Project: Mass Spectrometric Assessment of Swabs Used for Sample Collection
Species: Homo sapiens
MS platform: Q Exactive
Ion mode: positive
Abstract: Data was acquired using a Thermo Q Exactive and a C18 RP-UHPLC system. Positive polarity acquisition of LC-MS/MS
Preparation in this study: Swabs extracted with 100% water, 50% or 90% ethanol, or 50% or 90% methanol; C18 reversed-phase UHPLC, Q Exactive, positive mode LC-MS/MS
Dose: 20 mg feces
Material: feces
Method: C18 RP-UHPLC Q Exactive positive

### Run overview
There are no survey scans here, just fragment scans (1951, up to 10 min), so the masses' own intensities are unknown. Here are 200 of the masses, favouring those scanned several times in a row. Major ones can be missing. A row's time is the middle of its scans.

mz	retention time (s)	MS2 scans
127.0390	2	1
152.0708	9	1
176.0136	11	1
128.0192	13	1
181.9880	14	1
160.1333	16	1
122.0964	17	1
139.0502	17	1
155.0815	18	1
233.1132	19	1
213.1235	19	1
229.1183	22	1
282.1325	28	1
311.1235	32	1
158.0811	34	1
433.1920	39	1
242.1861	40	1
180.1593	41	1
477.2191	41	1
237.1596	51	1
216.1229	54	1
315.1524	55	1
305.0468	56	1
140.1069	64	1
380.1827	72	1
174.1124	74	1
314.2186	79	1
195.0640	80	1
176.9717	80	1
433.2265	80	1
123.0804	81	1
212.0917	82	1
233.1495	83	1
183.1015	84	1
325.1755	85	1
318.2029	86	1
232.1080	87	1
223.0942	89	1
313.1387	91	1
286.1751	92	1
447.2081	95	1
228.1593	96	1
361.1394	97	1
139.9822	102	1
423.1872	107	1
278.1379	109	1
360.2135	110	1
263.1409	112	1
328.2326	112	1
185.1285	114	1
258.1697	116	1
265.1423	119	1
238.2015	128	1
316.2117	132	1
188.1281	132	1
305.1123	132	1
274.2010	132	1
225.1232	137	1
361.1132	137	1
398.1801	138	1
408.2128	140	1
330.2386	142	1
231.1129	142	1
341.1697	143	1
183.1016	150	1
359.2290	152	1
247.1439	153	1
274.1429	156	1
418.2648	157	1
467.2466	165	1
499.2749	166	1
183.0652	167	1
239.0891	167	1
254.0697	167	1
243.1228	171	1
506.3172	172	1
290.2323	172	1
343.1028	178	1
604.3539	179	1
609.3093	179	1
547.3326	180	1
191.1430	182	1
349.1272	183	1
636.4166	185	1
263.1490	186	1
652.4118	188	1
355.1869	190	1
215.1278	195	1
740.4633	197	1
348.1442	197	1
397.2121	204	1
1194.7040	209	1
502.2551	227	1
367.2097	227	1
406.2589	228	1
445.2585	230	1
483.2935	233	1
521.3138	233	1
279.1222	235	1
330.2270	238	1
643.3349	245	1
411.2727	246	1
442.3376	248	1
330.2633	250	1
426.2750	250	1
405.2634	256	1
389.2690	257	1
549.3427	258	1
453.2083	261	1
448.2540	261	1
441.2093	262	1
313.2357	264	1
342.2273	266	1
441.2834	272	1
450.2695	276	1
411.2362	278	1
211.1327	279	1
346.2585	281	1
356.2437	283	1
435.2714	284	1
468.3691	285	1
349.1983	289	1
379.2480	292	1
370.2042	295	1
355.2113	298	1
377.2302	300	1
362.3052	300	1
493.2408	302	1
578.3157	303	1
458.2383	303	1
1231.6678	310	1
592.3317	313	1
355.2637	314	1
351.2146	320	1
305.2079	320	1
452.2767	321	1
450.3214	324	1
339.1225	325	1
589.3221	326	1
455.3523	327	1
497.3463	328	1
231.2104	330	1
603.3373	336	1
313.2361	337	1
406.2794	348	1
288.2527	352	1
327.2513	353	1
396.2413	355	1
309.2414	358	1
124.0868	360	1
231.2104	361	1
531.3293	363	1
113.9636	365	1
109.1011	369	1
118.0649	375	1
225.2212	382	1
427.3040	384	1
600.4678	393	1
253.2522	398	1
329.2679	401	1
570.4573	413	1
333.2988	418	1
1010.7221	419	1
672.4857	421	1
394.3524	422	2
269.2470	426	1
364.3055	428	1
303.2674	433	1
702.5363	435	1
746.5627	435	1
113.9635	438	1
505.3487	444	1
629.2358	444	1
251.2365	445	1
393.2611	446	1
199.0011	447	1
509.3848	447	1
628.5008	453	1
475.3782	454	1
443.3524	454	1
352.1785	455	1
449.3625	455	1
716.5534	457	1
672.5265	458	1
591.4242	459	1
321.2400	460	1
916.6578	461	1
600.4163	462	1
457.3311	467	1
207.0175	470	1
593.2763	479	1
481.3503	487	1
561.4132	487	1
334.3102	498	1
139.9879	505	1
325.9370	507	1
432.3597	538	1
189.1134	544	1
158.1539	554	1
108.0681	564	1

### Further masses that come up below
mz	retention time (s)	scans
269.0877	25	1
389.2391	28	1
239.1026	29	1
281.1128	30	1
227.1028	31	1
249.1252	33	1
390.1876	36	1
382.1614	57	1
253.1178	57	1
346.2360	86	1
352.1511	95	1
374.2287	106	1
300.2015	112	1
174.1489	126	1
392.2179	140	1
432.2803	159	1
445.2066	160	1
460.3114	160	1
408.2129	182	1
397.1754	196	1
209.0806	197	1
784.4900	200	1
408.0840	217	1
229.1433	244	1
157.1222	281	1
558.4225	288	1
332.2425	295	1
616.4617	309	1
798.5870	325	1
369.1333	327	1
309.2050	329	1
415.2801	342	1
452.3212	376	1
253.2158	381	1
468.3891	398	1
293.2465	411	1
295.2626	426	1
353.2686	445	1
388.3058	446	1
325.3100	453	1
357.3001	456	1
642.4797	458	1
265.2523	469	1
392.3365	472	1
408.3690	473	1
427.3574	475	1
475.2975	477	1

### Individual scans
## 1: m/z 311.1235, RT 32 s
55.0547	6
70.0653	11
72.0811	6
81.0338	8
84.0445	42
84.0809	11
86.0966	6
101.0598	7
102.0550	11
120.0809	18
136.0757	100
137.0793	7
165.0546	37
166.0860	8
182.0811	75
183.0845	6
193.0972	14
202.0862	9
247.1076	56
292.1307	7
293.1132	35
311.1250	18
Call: C14H18N2O6, [M+H]+: alpha-Glutamyl-Tyrosine or an isomer (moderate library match). NC(CCC(=O)O)C(=O)NC(Cc1ccc(O)cc1)C(=O)O. (Organic acids and derivatives > Carboxylic acids and derivatives).
Peak assignments: 84.0445 C4H6NO+; 84.0809 C5H10N+; 86.0966 C5H12N+; 102.0550 C4H8NO2+; 120.0809 C8H10N+; 136.0757 C8H10NO+; 165.0546 C9H9O3+; 166.0860 C9H12NO2+; 182.0811 C9H12NO3+; 202.0862 C12H12NO2+; 247.1076 C13H15N2O3+ (CH2O2 + H2O lost); 293.1132 C14H17N2O5+ (H2O lost); 311.1250 precursor

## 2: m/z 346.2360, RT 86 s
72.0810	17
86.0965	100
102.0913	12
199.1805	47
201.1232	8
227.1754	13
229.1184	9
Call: [M+H]+ of C16H31N3O5; a weak lead is Leu-Leu-Thr, CC(C)CC(N)C(=O)NC(CC(C)C)C(=O)NC(C(=O)O)C(C)O or something close to it. (p = 0.50). Likely class: Polypeptides.
Peak assignments: 72.0810 C4H10N+; 86.0965 C5H12N+; 102.0913 C5H12NO+; 199.1805 C11H23N2O+; 201.1232 C9H17N2O3+; 227.1754 C12H23N2O2+; 229.1184 C10H17N2O4+

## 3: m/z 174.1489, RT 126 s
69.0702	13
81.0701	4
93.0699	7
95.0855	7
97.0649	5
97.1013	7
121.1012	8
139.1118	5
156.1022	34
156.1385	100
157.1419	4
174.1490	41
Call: Tentatively 9-aminononanoic acid, NCCCCCCCCC(=O)O (C9H19NO2, [M+H]+). (p = 0.68).
Candidates for C9H19NO2 [M+H]+, with the chance of each: 9-aminononanoic acid, NCCCCCCCCC(=O)O (0.68); not listed (0.32)
Peak assignments: 69.0702 C5H9+; 81.0701 C6H9+; 93.0699 C7H9+; 95.0855 C7H11+; 97.0649 C6H9O+; 97.1013 C7H13+ (C2H7NO2 lost); 121.1012 C9H13+ (2 H2O + NH3 lost); 139.1118 C9H15O+ (H2O + NH3 lost); 156.1385 C9H18NO+ (H2O lost); 174.1490 precursor

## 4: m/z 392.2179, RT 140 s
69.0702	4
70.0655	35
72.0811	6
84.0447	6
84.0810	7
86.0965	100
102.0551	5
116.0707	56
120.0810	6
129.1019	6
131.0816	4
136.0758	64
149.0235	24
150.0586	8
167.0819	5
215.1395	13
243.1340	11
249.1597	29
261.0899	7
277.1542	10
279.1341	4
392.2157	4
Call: [M+H]+ of C20H29N3O5; a weak lead is Leu-Tyr-Pro, CC(C)CC(N)C(=O)NC(Cc1ccc(O)cc1)C(=O)N1CCCC1C(=O)O or something close to it. (p = 0.52). Likely class: Carboxylic acids and derivatives.
Peak assignments: 69.0702 C5H9+; 70.0655 C4H8N+; 72.0811 C4H10N+; 84.0447 C4H6NO+; 84.0810 C5H10N+; 86.0965 C5H12N+; 102.0551 C4H8NO2+; 116.0707 C5H10NO2+; 120.0810 C8H10N+; 129.1019 C6H13N2O+; 131.0816 C5H11N2O2+; 136.0758 C8H10NO+; 149.0235 C8H5O3+; 167.0819 C8H11N2O2+; 215.1395 C10H19N2O3+; 243.1340 C11H19N2O4+; 249.1597 C14H21N2O2+; 277.1542 C15H21N2O3+; 279.1341 C14H19N2O4+; 392.2157 precursor

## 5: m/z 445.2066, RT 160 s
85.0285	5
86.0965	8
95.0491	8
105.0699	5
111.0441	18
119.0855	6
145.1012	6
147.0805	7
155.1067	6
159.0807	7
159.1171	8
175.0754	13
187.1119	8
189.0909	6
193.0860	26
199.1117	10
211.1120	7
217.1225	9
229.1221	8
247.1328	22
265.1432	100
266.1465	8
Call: C21H32O10, [M+H]+, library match (level 2). SMILES CC(C=CC1(O)C2(C)COC1(C)CC(OC1OC(CO)C(O)C(O)C1O)C2)=CC(=O)O Regioisomers cannot be ruled out by MS2. Belongs to Lipids and lipid-like molecules / Prenol lipids.
Peak assignments: 85.0285 C4H5O2+; 95.0491 C6H7O+; 105.0699 C8H9+; 111.0441 C6H7O2+; 119.0855 C9H11+; 145.1012 C11H13+; 147.0805 C10H11O+; 159.0807 C11H11O+; 159.1171 C12H15+; 175.0754 C11H11O2+; 187.1119 C13H15O+; 189.0909 C12H13O2+; 193.0860 C11H13O3+; 199.1117 C14H15O+; 211.1120 C15H15O+; 217.1225 C14H17O2+; 229.1221 C15H17O2+; 247.1328 C15H19O3+; 265.1432 C15H21O4+

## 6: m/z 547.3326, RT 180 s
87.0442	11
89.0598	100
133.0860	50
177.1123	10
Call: Likely dodecaethylene glycol, OCCOCCOCCOCCOCCOCCOCCOCCOCCOCCOCCOCCO or a close isomer (C24H50O13, [M+H]+). (p = 0.82). Likely class: Organooxygen compounds.
Candidates for C24H50O13 [M+H]+, with the chance of each: dodecaethylene glycol, OCCOCCOCCOCCOCCOCCOCCOCCOCCOCCOCCOCCO (0.42); not listed (0.58)
Peak assignments: 87.0442 C4H7O2+; 89.0598 C4H9O2+; 133.0860 C6H13O3+; 177.1123 C8H17O4+

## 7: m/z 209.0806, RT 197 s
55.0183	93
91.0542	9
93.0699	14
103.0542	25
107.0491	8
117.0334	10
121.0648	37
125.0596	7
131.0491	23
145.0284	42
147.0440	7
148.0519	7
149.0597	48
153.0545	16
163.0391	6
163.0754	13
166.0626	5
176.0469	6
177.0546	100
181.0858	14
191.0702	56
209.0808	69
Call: Level 2: Sinapaldehyde | C11H12O4 | [M+H]+ | COc1cc(C=CC=O)cc(OC)c1O. (Phenols).
Peak assignments: 55.0183 C3H3O+; 91.0542 C7H7+ benzyl/tropylium; 93.0699 C7H9+; 103.0542 C8H7+; 107.0491 C7H7O+; 117.0334 C8H5O+ (C3H8O3 lost); 121.0648 C8H9O+ (C3H4O3 lost); 131.0491 C9H7O+ (C2H6O3 lost); 145.0284 C9H5O2+; 147.0440 C9H7O2+ coumaroyl acylium; 149.0597 C9H9O2+ (C2H4O2 lost); 153.0545 C8H9O3+ (piece *c1cc(OC)c(O)c(OC)c1); 177.0546 C10H9O3+ feruloyl acylium; 191.0702 C11H11O3+ (H2O lost); 209.0808 precursor

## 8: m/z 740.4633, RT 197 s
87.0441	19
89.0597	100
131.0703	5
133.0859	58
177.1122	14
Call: Likely HO-PEG16-OH, OCCOCCOCCOCCOCCOCCOCCOCCOCCOCCOCCOCCOCCOCCOCCOCCO (C32H66O17, [M+NH4]+). (p = 0.84). Likely class: Organooxygen compounds.
Candidates for C32H66O17 [M+NH4]+, with the chance of each: HO-PEG16-OH, OCCOCCOCCOCCOCCOCCOCCOCCOCCOCCOCCOCCOCCOCCOCCOCCO (0.84); not listed (0.16)
Peak assignments: 87.0441 C4H7O2+; 89.0597 C4H9O2+ (piece *CCOCCO); 131.0703 C6H11O3+; 133.0859 C6H13O3+ (piece *CCOCCOCCO); 177.1122 C8H17O4+ (piece *CCOCCOCCOCCO)

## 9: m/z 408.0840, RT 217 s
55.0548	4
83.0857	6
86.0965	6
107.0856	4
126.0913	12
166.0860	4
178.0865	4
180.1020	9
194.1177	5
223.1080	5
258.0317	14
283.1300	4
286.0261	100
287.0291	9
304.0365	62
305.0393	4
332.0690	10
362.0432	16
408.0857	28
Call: Tentatively CCOC(=O)c1c(COCC(=O)O)nc(C)c(C(=O)O)c1-c1ccccc1Cl (C19H18ClNO7, [M+H]+). (p = 0.66). Likely class: Benzene and substituted derivatives.
Candidates for C19H18ClNO7 [M+H]+, with the chance of each: CCOC(=O)c1c(COCC(=O)O)nc(C)c(C(=O)O)c1-c1ccccc1Cl (0.66); CCOC(=O)c1c(C)nc(CO)c(C(=O)OCC(=O)O)c1-c1ccccc1Cl (in silico) (0.03); not listed (0.31)
Peak assignments: 55.0548 C4H7+; 83.0857 C6H11+; 86.0965 C5H12N+; 107.0856 C8H11+; 126.0913 C7H12NO+; 166.0860 C9H12NO2+; 178.0865 C10H12NO2+; 180.1020 C10H14NO2+; 194.1177 C11H16NO2+; 258.0317 C14H9ClNO2+; 286.0261 C15H9ClNO3+; 304.0365 C15H11ClNO4+; 332.0690 C17H15ClNO4+ (C2H4O3 lost); 362.0432 C17H13ClNO6+ (C2H6O lost); 408.0857 precursor

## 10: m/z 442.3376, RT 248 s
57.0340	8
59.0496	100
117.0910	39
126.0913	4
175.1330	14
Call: Likely PPG (7), CC(O)COC(C)COC(C)COC(C)COC(C)COC(C)COC(C)CO (C21H44O8, [M+NH4]+). (p = 0.84). Likely class: Organooxygen compounds.
Candidates for C21H44O8 [M+NH4]+, with the chance of each: PPG (7), CC(O)COC(C)COC(C)COC(C)COC(C)COC(C)COC(C)CO (0.84); CC(O)COCC(C)OCC(C)OCC(C)OCC(C)OCC(C)OCC(C)O (0.03); not listed (0.13)
Peak assignments: 57.0340 C3H5O+; 59.0496 C3H7O+; 117.0910 C6H13O2+; 175.1330 C9H19O3+

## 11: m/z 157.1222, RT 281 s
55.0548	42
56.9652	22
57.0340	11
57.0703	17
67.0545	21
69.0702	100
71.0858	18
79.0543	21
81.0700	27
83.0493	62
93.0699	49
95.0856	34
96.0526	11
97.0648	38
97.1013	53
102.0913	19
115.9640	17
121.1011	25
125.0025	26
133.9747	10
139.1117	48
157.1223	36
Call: [M+H]+ of C9H16O2; a weak lead is Delta-nonalactone, CCCCC1CCCC(=O)O1 or something close to it. (p = 0.50). Likely class: Lactones.
Candidates for C9H16O2 [M+H]+, with the chance of each: Delta-nonalactone, CCCCC1CCCC(=O)O1 (0.28); -Nonanolactone, CCCCCC1CCC(=O)O1 (0.14); 3-Methyl-4-octanolide, CCCCC1OC(=O)CC1C (0.05); 4-Hydroxynonenal, CCCCCC(O)C=CC=O (0.03); not listed (0.50)
Peak assignments: 55.0548 C4H7+; 57.0340 C3H5O+; 57.0703 C4H9+; 67.0545 C5H7+ (C4H10O2 lost); 69.0702 C5H9+ (C4H8O2 lost); 71.0858 C5H11+ (C4H6O2 lost); 79.0543 C6H7+; 81.0700 C6H9+ (C3H8O2 lost); 83.0493 C5H7O+ (C4H10O lost); 93.0699 C7H9+; 95.0856 C7H11+ (C2H6O2 lost); 97.0648 C6H9O+ (C3H8O lost); 97.1013 C7H13+ (C2H4O2 lost); 121.1011 C9H13+ (2 H2O lost); 139.1117 C9H15O+ (H2O lost); 157.1223 precursor

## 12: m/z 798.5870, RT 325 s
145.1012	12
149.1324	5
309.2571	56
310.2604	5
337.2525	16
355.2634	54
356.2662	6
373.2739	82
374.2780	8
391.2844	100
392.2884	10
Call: Likely 12-Ketolithocholic acid, CC(CCC(=O)O)C1CCC2C3CCC4CC(O)CCC4(C)C3CC(=O)C12C or a close isomer (C24H38O4, [2M+NH4]+). (p = 0.78). Likely class: Steroids and steroid derivatives. This ion alone may not settle the call.
Peak assignments: 145.1012 C11H13+; 149.1324 C11H17+; 309.2571 C23H33+; 337.2525 C24H33O+; 355.2634 C24H35O2+; 373.2739 C24H37O3+; 391.2844 C24H39O4+

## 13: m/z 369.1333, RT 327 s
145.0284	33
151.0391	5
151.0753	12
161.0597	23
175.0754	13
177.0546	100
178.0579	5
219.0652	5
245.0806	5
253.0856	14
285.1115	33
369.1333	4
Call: [M+H]+, C21H20O6, O(C)c1cc(C=CC(=O)CC(=O)C=Cc2ccc(O)c(OC)c2)ccc1O, curcumin [level 2] The isomer COc1cc(C=CC(=O)C=C(O)C=Cc2ccc(O)c(OC)c2)ccc1O fits about as well. Class: Diarylheptanoids.
Peak assignments: 145.0284 C9H5O2+; 151.0391 C8H7O3+; 151.0753 C9H11O2+; 161.0597 C10H9O2+; 175.0754 C11H11O2+; 177.0546 C10H9O3+; 219.0652 C12H11O4+; 245.0806 C14H13O4+; 253.0856 C16H13O3+; 285.1115 C17H17O4+ (C4H4O2 lost); 369.1333 precursor

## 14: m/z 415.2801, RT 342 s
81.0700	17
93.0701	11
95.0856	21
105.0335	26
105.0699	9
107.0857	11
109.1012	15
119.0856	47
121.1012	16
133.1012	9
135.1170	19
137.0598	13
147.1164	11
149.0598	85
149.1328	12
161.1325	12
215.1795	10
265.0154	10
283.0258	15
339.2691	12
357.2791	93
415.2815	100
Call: [M+Na]+ of C24H40O4; a weak lead is ChenoDeoxyCholic acid, CC(CCC(=O)O)C1CCC2C3C(O)CC4CC(O)CCC4(C)C3CCC12C or something close to it. (p = 0.56). Likely class: Steroids and steroid derivatives.
Peak assignments: 81.0700 C6H9+; 93.0701 C7H9+; 95.0856 C7H11+; 105.0335 C7H5O+; 105.0699 C8H9+; 107.0857 C8H11+; 109.1012 C8H13+; 119.0856 C9H11+; 121.1012 C9H13+; 133.1012 C10H13+; 135.1170 C10H15+; 137.0598 C8H9O2+; 147.1164 C11H15+; 149.0598 C9H9O2+; 149.1328 C11H17+; 161.1325 C12H17+; 215.1795 C16H23+; 339.2691 C24H35O+; 357.2791 C24H37O2+; 415.2815 precursor

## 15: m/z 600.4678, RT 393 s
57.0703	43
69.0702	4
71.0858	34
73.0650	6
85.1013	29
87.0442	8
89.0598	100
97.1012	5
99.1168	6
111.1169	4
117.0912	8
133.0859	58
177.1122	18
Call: Polidocanol, C30H62O10, [M+NH4]+, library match (level 2). SMILES CCCCCCCCCCCCOCCOCCOCCOCCOCCOCCOCCOCCOCCO Chain isomers are possible. (Organic oxygen compounds > Organooxygen compounds).
Peak assignments: 57.0703 C4H9+; 69.0702 C5H9+; 71.0858 C5H11+; 73.0650 C4H9O+; 85.1013 C6H13+; 87.0442 C4H7O2+; 89.0598 C4H9O2+; 97.1012 C7H13+; 99.1168 C7H15+; 111.1169 C8H15+; 117.0912 C6H13O2+; 133.0859 C6H13O3+; 177.1122 C8H17O4+

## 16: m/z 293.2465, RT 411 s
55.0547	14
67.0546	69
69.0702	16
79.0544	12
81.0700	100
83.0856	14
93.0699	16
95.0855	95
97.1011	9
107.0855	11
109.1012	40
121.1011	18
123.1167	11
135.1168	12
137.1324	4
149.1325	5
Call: Tentatively the lipid FA 18:3 methyl ester (C19H32O2, [M+H]+). (p = 0.83).
Peak assignments: 55.0547 C4H7+; 67.0546 C5H7+; 69.0702 C5H9+; 79.0544 C6H7+; 81.0700 C6H9+; 83.0856 C6H11+; 93.0699 C7H9+; 95.0855 C7H11+; 97.1011 C7H13+; 107.0855 C8H11+; 109.1012 C8H13+; 121.1011 C9H13+; 123.1167 C9H15+; 135.1168 C10H15+; 137.1324 C10H17+; 149.1325 C11H17+

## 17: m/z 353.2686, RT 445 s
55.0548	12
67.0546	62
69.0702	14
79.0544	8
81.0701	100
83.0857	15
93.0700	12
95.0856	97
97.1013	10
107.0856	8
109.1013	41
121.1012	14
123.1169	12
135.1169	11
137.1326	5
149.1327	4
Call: Likely the lipid MG 18:3 (C21H36O4, [M+H]+). (p = 0.86).
Peak assignments: 55.0548 C4H7+; 67.0546 C5H7+; 69.0702 C5H9+; 79.0544 C6H7+; 81.0701 C6H9+; 83.0857 C6H11+; 93.0700 C7H9+; 95.0856 C7H11+; 97.1013 C7H13+; 107.0856 C8H11+; 109.1013 C8H13+; 121.1012 C9H13+; 123.1169 C9H15+; 135.1169 C10H15+; 137.1326 C10H17+; 149.1327 C11H17+

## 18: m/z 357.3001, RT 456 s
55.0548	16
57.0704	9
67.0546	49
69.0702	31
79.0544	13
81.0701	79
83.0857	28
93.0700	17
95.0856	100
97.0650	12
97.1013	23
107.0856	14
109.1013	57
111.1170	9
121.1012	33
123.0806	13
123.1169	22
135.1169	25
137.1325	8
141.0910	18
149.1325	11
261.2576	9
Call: [M+H]+ of MG 18:1, C21H40O4. (p = 0.96).
Peak assignments: 55.0548 C4H7+; 57.0704 C4H9+; 67.0546 C5H7+; 69.0702 C5H9+; 79.0544 C6H7+; 81.0701 C6H9+; 83.0857 C6H11+; 93.0700 C7H9+; 95.0856 C7H11+; 97.0650 C6H9O+; 97.1013 C7H13+; 107.0856 C8H11+; 109.1013 C8H13+; 111.1170 C8H15+; 121.1012 C9H13+; 123.0806 C8H11O+; 123.1169 C9H15+; 135.1169 C10H15+; 137.1325 C10H17+; 141.0910 C8H13O2+; 149.1325 C11H17+; 261.2576 C19H33+

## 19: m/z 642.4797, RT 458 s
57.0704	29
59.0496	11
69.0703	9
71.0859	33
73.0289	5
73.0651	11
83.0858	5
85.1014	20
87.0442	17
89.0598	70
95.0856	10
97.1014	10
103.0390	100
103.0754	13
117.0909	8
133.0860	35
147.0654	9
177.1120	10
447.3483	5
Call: [M+NH4]+ of C32H64O11; a weak lead is CCCCCCCCCCCCCCOCCOCCOCCOCCOCCOCCOCCOCCOCC(=O)O or something close to it. (p = 0.52). Likely class: Carboxylic acids and derivatives.
Peak assignments: 57.0704 C4H9+; 59.0496 C3H7O+; 69.0703 C5H9+; 71.0859 C5H11+; 73.0289 C3H5O2+; 73.0651 C4H9O+; 83.0858 C6H11+; 85.1014 C6H13+; 87.0442 C4H7O2+; 89.0598 C4H9O2+; 95.0856 C7H11+; 97.1014 C7H13+; 103.0390 C4H7O3+; 103.0754 C5H11O2+; 117.0909 C6H13O2+; 133.0860 C6H13O3+; 147.0654 C6H11O4+; 177.1120 C8H17O4+

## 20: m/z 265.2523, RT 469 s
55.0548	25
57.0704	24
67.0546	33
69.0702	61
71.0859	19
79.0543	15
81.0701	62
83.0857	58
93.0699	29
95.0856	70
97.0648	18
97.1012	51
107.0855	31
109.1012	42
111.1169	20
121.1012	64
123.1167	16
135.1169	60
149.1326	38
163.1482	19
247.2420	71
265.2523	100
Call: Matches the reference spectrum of FA 18:1: C18H34O2, ion [M+H-H2O]+. Compound class: fatty acid.
Peak assignments: 55.0548 C4H7+; 57.0704 C4H9+; 67.0546 C5H7+; 69.0702 C5H9+; 71.0859 C5H11+; 79.0543 C6H7+; 81.0701 C6H9+; 83.0857 C6H11+; 93.0699 C7H9+; 95.0856 C7H11+; 97.0648 C6H9O+; 97.1012 C7H13+; 107.0855 C8H11+; 109.1012 C8H13+; 111.1169 C8H15+; 121.1012 C9H13+; 123.1167 C9H15+; 135.1169 C10H15+; 149.1326 C11H17+; 163.1482 C12H19+; 247.2420 C18H31+ (H2O lost); 265.2523 precursor

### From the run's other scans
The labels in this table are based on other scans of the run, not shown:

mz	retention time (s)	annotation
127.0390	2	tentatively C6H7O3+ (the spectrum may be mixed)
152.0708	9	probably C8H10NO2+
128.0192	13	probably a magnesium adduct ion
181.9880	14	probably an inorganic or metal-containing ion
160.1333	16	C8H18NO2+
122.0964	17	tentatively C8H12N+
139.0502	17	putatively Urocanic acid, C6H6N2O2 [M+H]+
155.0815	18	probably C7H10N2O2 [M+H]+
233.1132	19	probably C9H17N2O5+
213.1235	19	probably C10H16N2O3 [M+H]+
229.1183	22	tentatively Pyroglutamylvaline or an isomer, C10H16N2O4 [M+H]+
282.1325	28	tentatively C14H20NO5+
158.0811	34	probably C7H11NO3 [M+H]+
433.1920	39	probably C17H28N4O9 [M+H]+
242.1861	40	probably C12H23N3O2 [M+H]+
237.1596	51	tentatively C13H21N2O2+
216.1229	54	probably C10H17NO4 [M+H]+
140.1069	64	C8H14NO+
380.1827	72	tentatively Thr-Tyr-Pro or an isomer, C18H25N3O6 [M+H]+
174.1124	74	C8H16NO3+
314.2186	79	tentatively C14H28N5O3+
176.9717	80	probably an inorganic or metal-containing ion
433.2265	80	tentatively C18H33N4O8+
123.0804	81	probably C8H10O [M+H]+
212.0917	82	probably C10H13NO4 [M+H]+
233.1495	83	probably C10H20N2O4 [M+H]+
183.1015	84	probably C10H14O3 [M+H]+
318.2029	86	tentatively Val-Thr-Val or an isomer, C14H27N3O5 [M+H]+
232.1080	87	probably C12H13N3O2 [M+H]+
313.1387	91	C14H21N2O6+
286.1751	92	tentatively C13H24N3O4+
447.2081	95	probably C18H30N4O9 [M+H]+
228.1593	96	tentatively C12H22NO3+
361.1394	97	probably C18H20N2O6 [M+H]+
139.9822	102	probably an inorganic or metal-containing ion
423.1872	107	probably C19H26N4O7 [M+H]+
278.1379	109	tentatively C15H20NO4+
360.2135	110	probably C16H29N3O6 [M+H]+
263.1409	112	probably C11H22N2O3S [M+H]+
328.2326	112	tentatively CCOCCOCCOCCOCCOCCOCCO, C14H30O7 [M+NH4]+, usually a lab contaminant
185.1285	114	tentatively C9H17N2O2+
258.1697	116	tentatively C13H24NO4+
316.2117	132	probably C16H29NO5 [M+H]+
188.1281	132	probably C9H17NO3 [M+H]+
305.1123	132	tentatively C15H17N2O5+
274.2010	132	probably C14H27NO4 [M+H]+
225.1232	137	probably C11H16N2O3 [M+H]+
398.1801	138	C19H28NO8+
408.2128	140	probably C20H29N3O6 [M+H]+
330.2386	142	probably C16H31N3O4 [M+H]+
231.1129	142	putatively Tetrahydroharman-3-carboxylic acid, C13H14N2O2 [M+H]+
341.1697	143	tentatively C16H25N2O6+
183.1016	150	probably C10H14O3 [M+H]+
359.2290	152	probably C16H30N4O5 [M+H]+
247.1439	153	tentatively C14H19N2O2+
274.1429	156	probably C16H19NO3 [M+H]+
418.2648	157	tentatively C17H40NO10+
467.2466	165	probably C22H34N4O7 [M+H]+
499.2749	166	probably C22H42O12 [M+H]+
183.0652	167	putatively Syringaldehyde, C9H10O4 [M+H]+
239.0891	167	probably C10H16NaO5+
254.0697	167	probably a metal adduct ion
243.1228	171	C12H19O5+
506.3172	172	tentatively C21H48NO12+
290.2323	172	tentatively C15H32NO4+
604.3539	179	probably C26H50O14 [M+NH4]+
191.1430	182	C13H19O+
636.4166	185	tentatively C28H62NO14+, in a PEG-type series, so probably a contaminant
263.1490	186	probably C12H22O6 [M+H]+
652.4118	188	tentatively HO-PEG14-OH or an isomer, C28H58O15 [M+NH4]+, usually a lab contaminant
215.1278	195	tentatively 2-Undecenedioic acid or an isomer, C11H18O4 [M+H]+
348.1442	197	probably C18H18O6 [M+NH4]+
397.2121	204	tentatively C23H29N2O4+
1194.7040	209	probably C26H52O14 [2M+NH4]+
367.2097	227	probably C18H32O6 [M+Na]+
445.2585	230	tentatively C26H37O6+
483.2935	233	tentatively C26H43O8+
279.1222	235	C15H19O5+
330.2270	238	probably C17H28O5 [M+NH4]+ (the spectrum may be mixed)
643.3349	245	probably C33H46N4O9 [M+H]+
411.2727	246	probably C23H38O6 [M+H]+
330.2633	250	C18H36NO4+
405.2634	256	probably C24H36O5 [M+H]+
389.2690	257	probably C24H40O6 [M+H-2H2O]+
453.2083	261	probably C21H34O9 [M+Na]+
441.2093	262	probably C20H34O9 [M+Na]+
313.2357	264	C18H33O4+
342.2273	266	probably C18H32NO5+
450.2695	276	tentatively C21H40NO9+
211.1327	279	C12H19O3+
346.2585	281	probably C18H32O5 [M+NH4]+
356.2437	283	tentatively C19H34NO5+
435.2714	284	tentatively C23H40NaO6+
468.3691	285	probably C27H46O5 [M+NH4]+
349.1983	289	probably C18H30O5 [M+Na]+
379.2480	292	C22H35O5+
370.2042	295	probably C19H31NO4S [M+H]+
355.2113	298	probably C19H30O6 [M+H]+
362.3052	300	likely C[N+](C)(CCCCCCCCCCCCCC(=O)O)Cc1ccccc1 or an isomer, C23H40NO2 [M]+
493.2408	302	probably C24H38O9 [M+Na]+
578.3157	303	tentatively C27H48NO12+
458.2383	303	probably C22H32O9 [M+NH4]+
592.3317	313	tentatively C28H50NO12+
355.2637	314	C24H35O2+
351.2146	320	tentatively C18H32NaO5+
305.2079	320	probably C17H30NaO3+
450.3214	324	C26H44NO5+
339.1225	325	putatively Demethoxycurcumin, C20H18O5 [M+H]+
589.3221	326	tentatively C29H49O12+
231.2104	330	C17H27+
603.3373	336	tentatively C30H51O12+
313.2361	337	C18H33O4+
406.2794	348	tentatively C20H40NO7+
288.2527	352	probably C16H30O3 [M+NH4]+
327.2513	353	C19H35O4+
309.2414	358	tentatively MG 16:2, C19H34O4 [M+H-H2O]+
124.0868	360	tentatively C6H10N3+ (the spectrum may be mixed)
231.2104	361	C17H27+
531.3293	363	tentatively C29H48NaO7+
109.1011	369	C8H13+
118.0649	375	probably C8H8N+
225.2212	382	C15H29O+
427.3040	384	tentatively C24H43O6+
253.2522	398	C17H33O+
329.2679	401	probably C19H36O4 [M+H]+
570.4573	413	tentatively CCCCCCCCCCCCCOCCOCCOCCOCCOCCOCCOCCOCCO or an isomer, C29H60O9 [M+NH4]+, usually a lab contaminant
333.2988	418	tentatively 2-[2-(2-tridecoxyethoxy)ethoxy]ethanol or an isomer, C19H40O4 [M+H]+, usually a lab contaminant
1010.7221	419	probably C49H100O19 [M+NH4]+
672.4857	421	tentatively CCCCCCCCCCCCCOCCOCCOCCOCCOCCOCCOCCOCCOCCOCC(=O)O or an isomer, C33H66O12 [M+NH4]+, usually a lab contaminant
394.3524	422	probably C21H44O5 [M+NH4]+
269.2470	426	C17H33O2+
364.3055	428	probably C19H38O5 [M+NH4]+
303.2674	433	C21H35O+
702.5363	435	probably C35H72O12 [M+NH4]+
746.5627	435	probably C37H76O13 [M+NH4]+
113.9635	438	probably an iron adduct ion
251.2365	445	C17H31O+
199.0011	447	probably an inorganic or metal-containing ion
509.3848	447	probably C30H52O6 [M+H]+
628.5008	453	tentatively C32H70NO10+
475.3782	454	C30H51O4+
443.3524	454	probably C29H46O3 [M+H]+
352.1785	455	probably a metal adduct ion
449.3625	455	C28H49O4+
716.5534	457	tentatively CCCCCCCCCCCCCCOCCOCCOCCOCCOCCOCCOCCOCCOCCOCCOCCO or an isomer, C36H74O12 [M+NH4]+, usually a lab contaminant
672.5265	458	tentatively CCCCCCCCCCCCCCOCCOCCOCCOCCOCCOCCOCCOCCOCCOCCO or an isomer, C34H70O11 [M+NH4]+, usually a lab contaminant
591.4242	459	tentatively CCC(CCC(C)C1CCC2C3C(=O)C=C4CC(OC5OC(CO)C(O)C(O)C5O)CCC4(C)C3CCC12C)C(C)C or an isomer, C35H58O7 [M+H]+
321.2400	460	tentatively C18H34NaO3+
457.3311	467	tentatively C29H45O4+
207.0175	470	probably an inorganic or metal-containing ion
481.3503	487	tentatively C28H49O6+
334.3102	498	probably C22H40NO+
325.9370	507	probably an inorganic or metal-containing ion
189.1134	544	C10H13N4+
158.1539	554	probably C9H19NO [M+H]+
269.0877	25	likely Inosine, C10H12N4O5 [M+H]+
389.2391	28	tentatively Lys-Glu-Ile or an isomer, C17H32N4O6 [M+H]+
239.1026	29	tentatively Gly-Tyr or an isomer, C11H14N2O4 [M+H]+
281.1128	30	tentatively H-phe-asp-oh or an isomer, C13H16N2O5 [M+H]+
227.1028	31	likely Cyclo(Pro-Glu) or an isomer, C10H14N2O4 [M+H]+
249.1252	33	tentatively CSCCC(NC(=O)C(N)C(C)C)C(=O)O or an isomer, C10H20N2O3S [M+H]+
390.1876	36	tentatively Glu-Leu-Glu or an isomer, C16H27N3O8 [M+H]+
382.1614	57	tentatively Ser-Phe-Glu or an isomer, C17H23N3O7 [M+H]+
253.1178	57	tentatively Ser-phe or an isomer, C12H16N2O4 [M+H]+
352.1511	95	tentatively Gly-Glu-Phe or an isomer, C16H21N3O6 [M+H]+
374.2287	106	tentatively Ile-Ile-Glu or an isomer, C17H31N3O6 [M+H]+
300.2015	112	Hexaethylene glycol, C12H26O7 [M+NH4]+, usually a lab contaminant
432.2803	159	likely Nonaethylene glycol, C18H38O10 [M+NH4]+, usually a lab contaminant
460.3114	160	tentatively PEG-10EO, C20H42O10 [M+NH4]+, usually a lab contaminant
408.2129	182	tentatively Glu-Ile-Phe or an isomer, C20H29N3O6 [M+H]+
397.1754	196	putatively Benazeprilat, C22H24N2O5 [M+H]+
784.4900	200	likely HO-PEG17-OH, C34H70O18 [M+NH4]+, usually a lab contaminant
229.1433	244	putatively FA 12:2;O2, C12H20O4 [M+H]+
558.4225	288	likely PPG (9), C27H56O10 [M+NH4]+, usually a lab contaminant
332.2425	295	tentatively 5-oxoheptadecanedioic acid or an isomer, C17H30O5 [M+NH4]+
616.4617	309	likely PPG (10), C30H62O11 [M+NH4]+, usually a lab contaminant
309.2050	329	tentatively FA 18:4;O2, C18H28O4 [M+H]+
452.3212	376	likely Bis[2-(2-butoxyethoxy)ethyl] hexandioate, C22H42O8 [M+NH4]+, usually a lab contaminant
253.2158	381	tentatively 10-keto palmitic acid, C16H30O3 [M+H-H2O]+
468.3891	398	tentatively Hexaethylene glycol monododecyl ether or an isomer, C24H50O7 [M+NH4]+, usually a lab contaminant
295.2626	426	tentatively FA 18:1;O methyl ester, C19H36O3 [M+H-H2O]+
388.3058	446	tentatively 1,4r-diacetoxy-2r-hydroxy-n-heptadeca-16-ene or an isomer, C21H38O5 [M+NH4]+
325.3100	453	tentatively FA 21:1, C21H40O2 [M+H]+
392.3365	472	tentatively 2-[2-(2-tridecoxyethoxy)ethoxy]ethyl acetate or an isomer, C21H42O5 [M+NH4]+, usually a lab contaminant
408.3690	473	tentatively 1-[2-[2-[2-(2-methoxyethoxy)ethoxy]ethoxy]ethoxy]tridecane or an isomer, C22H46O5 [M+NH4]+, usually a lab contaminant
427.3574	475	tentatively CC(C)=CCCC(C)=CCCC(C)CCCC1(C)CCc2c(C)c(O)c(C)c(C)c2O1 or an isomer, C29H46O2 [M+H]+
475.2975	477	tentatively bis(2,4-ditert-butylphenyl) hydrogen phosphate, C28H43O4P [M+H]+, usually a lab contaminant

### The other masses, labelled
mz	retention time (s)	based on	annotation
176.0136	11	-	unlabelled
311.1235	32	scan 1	tentatively alpha-Glutamyl-Tyrosine or an isomer, C14H18N2O6 [M+H]+
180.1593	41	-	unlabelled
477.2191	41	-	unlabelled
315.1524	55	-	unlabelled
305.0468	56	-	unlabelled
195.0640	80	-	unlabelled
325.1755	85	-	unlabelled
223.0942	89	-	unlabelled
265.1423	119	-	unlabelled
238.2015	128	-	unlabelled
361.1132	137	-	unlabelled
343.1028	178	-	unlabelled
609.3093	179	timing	probably [M+Na]+ of the molecule that gives 604.3539 (C26H50O14)
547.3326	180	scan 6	likely dodecaethylene glycol or an isomer, C24H50O13 [M+H]+, usually a lab contaminant
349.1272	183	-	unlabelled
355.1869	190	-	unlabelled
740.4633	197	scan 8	likely HO-PEG16-OH, C32H66O17 [M+NH4]+, usually a lab contaminant
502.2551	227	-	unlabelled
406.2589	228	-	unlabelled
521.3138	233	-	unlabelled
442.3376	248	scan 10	likely PPG (7), C21H44O8 [M+NH4]+, usually a lab contaminant
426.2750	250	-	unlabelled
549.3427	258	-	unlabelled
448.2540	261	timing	probably [M+NH4]+ of the molecule that gives 453.2083 (C21H34O9)
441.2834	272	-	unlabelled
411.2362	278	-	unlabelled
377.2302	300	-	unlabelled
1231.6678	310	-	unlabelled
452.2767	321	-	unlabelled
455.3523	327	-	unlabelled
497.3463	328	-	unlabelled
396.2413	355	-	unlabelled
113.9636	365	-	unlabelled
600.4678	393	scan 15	putatively Polidocanol or an isomer, C30H62O10 [M+NH4]+, usually a lab contaminant
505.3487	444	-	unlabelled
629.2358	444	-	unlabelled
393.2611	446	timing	probably [M+Na]+ of the molecule that gives 388.3058 (tentatively 1,4r-diacetoxy-2r-hydroxy-n-heptadeca-16-ene or an isomer)
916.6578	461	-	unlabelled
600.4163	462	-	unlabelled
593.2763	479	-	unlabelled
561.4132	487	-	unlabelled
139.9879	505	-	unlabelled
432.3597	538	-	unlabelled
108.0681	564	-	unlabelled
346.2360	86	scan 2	tentatively Leu-Leu-Thr or an isomer, C16H31N3O5 [M+H]+
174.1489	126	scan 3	tentatively 9-aminononanoic acid, C9H19NO2 [M+H]+
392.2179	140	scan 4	tentatively Leu-Tyr-Pro or an isomer, C20H29N3O5 [M+H]+
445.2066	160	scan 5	putatively CC(C=CC1(O)C2(C)COC1(C)CC(OC1OC(CO)C(O)C(O)C1O)C2)=CC(=O)O or an isomer, C21H32O10 [M+H]+
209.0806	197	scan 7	putatively Sinapaldehyde, C11H12O4 [M+H]+
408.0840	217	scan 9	tentatively CCOC(=O)c1c(COCC(=O)O)nc(C)c(C(=O)O)c1-c1ccccc1Cl, C19H18ClNO7 [M+H]+
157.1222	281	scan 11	tentatively Delta-nonalactone or an isomer, C9H16O2 [M+H]+
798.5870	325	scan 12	likely 12-Ketolithocholic acid or an isomer, C24H38O4 [2M+NH4]+
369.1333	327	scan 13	putatively curcumin or an isomer, C21H20O6 [M+H]+
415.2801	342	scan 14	tentatively ChenoDeoxyCholic acid or an isomer, C24H40O4 [M+Na]+
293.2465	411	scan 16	tentatively FA 18:3 methyl ester, C19H32O2 [M+H]+
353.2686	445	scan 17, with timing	likely MG 18:3, C21H36O4 [M+H]+, though it may just be [M+H-H2O]+ of the molecule that gives 388.3058 (tentatively 1,4r-diacetoxy-2r-hydroxy-n-heptadeca-16-ene or an isomer)
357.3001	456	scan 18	MG 18:1, C21H40O4 [M+H]+
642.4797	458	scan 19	tentatively CCCCCCCCCCCCCCOCCOCCOCCOCCOCCOCCOCCOCCOCC(=O)O or an isomer, C32H64O11 [M+NH4]+, usually a lab contaminant
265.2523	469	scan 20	putatively FA 18:1, C18H34O2 [M+H-H2O]+

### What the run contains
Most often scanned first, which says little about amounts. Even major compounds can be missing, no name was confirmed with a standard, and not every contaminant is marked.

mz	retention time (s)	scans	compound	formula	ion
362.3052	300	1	likely C[N+](C)(CCCCCCCCCCCCCC(=O)O)Cc1ccccc1 or an isomer	C23H40NO2	[M]+
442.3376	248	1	likely PPG (7), usually a lab contaminant	C21H44O8	[M+NH4]+
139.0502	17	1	putatively Urocanic acid	C6H6N2O2	[M+H]+
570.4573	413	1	tentatively CCCCCCCCCCCCCOCCOCCOCCOCCOCCOCCOCCOCCO or an isomer, usually a lab contaminant	C29H60O9	[M+NH4]+
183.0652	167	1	putatively Syringaldehyde	C9H10O4	[M+H]+
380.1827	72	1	tentatively Thr-Tyr-Pro or an isomer	C18H25N3O6	[M+H]+
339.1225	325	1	putatively Demethoxycurcumin	C20H18O5	[M+H]+
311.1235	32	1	tentatively alpha-Glutamyl-Tyrosine or an isomer	C14H18N2O6	[M+H]+
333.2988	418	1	tentatively 2-[2-(2-tridecoxyethoxy)ethoxy]ethanol or an isomer, usually a lab contaminant	C19H40O4	[M+H]+
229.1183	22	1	tentatively Pyroglutamylvaline or an isomer	C10H16N2O4	[M+H]+
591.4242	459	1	tentatively CCC(CCC(C)C1CCC2C3C(=O)C=C4CC(OC5OC(CO)C(O)C(O)C5O)CCC4(C)C3CCC12C)C(C)C or an isomer	C35H58O7	[M+H]+
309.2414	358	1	tentatively MG 16:2	C19H34O4	[M+H-H2O]+
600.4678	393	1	putatively Polidocanol or an isomer, usually a lab contaminant	C30H62O10	[M+NH4]+
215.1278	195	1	tentatively 2-Undecenedioic acid or an isomer	C11H18O4	[M+H]+
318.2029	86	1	tentatively Val-Thr-Val or an isomer	C14H27N3O5	[M+H]+
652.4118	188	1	tentatively HO-PEG14-OH or an isomer, usually a lab contaminant	C28H58O15	[M+NH4]+
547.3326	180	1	likely dodecaethylene glycol or an isomer, usually a lab contaminant	C24H50O13	[M+H]+
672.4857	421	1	tentatively CCCCCCCCCCCCCOCCOCCOCCOCCOCCOCCOCCOCCOCCOCC(=O)O or an isomer, usually a lab contaminant	C33H66O12	[M+NH4]+
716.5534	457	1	tentatively CCCCCCCCCCCCCCOCCOCCOCCOCCOCCOCCOCCOCCOCCOCCOCCO or an isomer, usually a lab contaminant	C36H74O12	[M+NH4]+
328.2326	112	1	tentatively CCOCCOCCOCCOCCOCCOCCO, usually a lab contaminant	C14H30O7	[M+NH4]+
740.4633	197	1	likely HO-PEG16-OH, usually a lab contaminant	C32H66O17	[M+NH4]+
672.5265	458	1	tentatively CCCCCCCCCCCCCCOCCOCCOCCOCCOCCOCCOCCOCCOCCOCCO or an isomer, usually a lab contaminant	C34H70O11	[M+NH4]+
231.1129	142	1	putatively Tetrahydroharman-3-carboxylic acid	C13H14N2O2	[M+H]+
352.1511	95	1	tentatively Gly-Glu-Phe or an isomer	C16H21N3O6	[M+H]+
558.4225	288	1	likely PPG (9), usually a lab contaminant	C27H56O10	[M+NH4]+
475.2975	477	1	tentatively bis(2,4-ditert-butylphenyl) hydrogen phosphate, usually a lab contaminant	C28H43O4P	[M+H]+
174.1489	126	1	tentatively 9-aminononanoic acid	C9H19NO2	[M+H]+
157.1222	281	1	tentatively Delta-nonalactone or an isomer	C9H16O2	[M+H]+
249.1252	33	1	tentatively CSCCC(NC(=O)C(N)C(C)C)C(=O)O or an isomer	C10H20N2O3S	[M+H]+
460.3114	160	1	tentatively PEG-10EO, usually a lab contaminant	C20H42O10	[M+NH4]+
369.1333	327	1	putatively curcumin or an isomer	C21H20O6	[M+H]+
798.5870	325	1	likely 12-Ketolithocholic acid or an isomer	C24H38O4	[2M+NH4]+
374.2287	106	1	tentatively Ile-Ile-Glu or an isomer	C17H31N3O6	[M+H]+
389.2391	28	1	tentatively Lys-Glu-Ile or an isomer	C17H32N4O6	[M+H]+
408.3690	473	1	tentatively 1-[2-[2-[2-(2-methoxyethoxy)ethoxy]ethoxy]ethoxy]tridecane or an isomer, usually a lab contaminant	C22H46O5	[M+NH4]+
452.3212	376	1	likely Bis[2-(2-butoxyethoxy)ethyl] hexandioate, usually a lab contaminant	C22H42O8	[M+NH4]+
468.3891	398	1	tentatively Hexaethylene glycol monododecyl ether or an isomer, usually a lab contaminant	C24H50O7	[M+NH4]+
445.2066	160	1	putatively CC(C=CC1(O)C2(C)COC1(C)CC(OC1OC(CO)C(O)C(O)C1O)C2)=CC(=O)O or an isomer	C21H32O10	[M+H]+
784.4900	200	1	likely HO-PEG17-OH, usually a lab contaminant	C34H70O18	[M+NH4]+
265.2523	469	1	putatively FA 18:1	C18H34O2	[M+H-H2O]+
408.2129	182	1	tentatively Glu-Ile-Phe or an isomer	C20H29N3O6	[M+H]+
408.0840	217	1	tentatively CCOC(=O)c1c(COCC(=O)O)nc(C)c(C(=O)O)c1-c1ccccc1Cl	C19H18ClNO7	[M+H]+
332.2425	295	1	tentatively 5-oxoheptadecanedioic acid or an isomer	C17H30O5	[M+NH4]+
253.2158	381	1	tentatively 10-keto palmitic acid	C16H30O3	[M+H-H2O]+
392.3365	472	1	tentatively 2-[2-(2-tridecoxyethoxy)ethoxy]ethyl acetate or an isomer, usually a lab contaminant	C21H42O5	[M+NH4]+
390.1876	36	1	tentatively Glu-Leu-Glu or an isomer	C16H27N3O8	[M+H]+
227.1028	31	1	likely Cyclo(Pro-Glu) or an isomer	C10H14N2O4	[M+H]+
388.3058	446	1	tentatively 1,4r-diacetoxy-2r-hydroxy-n-heptadeca-16-ene or an isomer	C21H38O5	[M+NH4]+
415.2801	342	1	tentatively ChenoDeoxyCholic acid or an isomer	C24H40O4	[M+Na]+
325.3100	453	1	tentatively FA 21:1	C21H40O2	[M+H]+
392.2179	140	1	tentatively Leu-Tyr-Pro or an isomer	C20H29N3O5	[M+H]+
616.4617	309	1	likely PPG (10), usually a lab contaminant	C30H62O11	[M+NH4]+
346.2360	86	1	tentatively Leu-Leu-Thr or an isomer	C16H31N3O5	[M+H]+
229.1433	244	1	putatively FA 12:2;O2	C12H20O4	[M+H]+
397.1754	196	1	putatively Benazeprilat	C22H24N2O5	[M+H]+
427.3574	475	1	tentatively CC(C)=CCCC(C)=CCCC(C)CCCC1(C)CCc2c(C)c(O)c(C)c(C)c2O1 or an isomer	C29H46O2	[M+H]+
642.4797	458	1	tentatively CCCCCCCCCCCCCCOCCOCCOCCOCCOCCOCCOCCOCCOCC(=O)O or an isomer, usually a lab contaminant	C32H64O11	[M+NH4]+
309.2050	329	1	tentatively FA 18:4;O2	C18H28O4	[M+H]+
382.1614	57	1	tentatively Ser-Phe-Glu or an isomer	C17H23N3O7	[M+H]+
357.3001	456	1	MG 18:1	C21H40O4	[M+H]+
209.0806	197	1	putatively Sinapaldehyde	C11H12O4	[M+H]+
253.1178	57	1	tentatively Ser-phe or an isomer	C12H16N2O4	[M+H]+
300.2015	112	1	Hexaethylene glycol, usually a lab contaminant	C12H26O7	[M+NH4]+
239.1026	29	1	tentatively Gly-Tyr or an isomer	C11H14N2O4	[M+H]+
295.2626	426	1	tentatively FA 18:1;O methyl ester	C19H36O3	[M+H-H2O]+
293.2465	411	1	tentatively FA 18:3 methyl ester	C19H32O2	[M+H]+
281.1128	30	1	tentatively H-phe-asp-oh or an isomer	C13H16N2O5	[M+H]+
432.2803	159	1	likely Nonaethylene glycol, usually a lab contaminant	C18H38O10	[M+NH4]+
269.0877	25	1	likely Inosine	C10H12N4O5	[M+H]+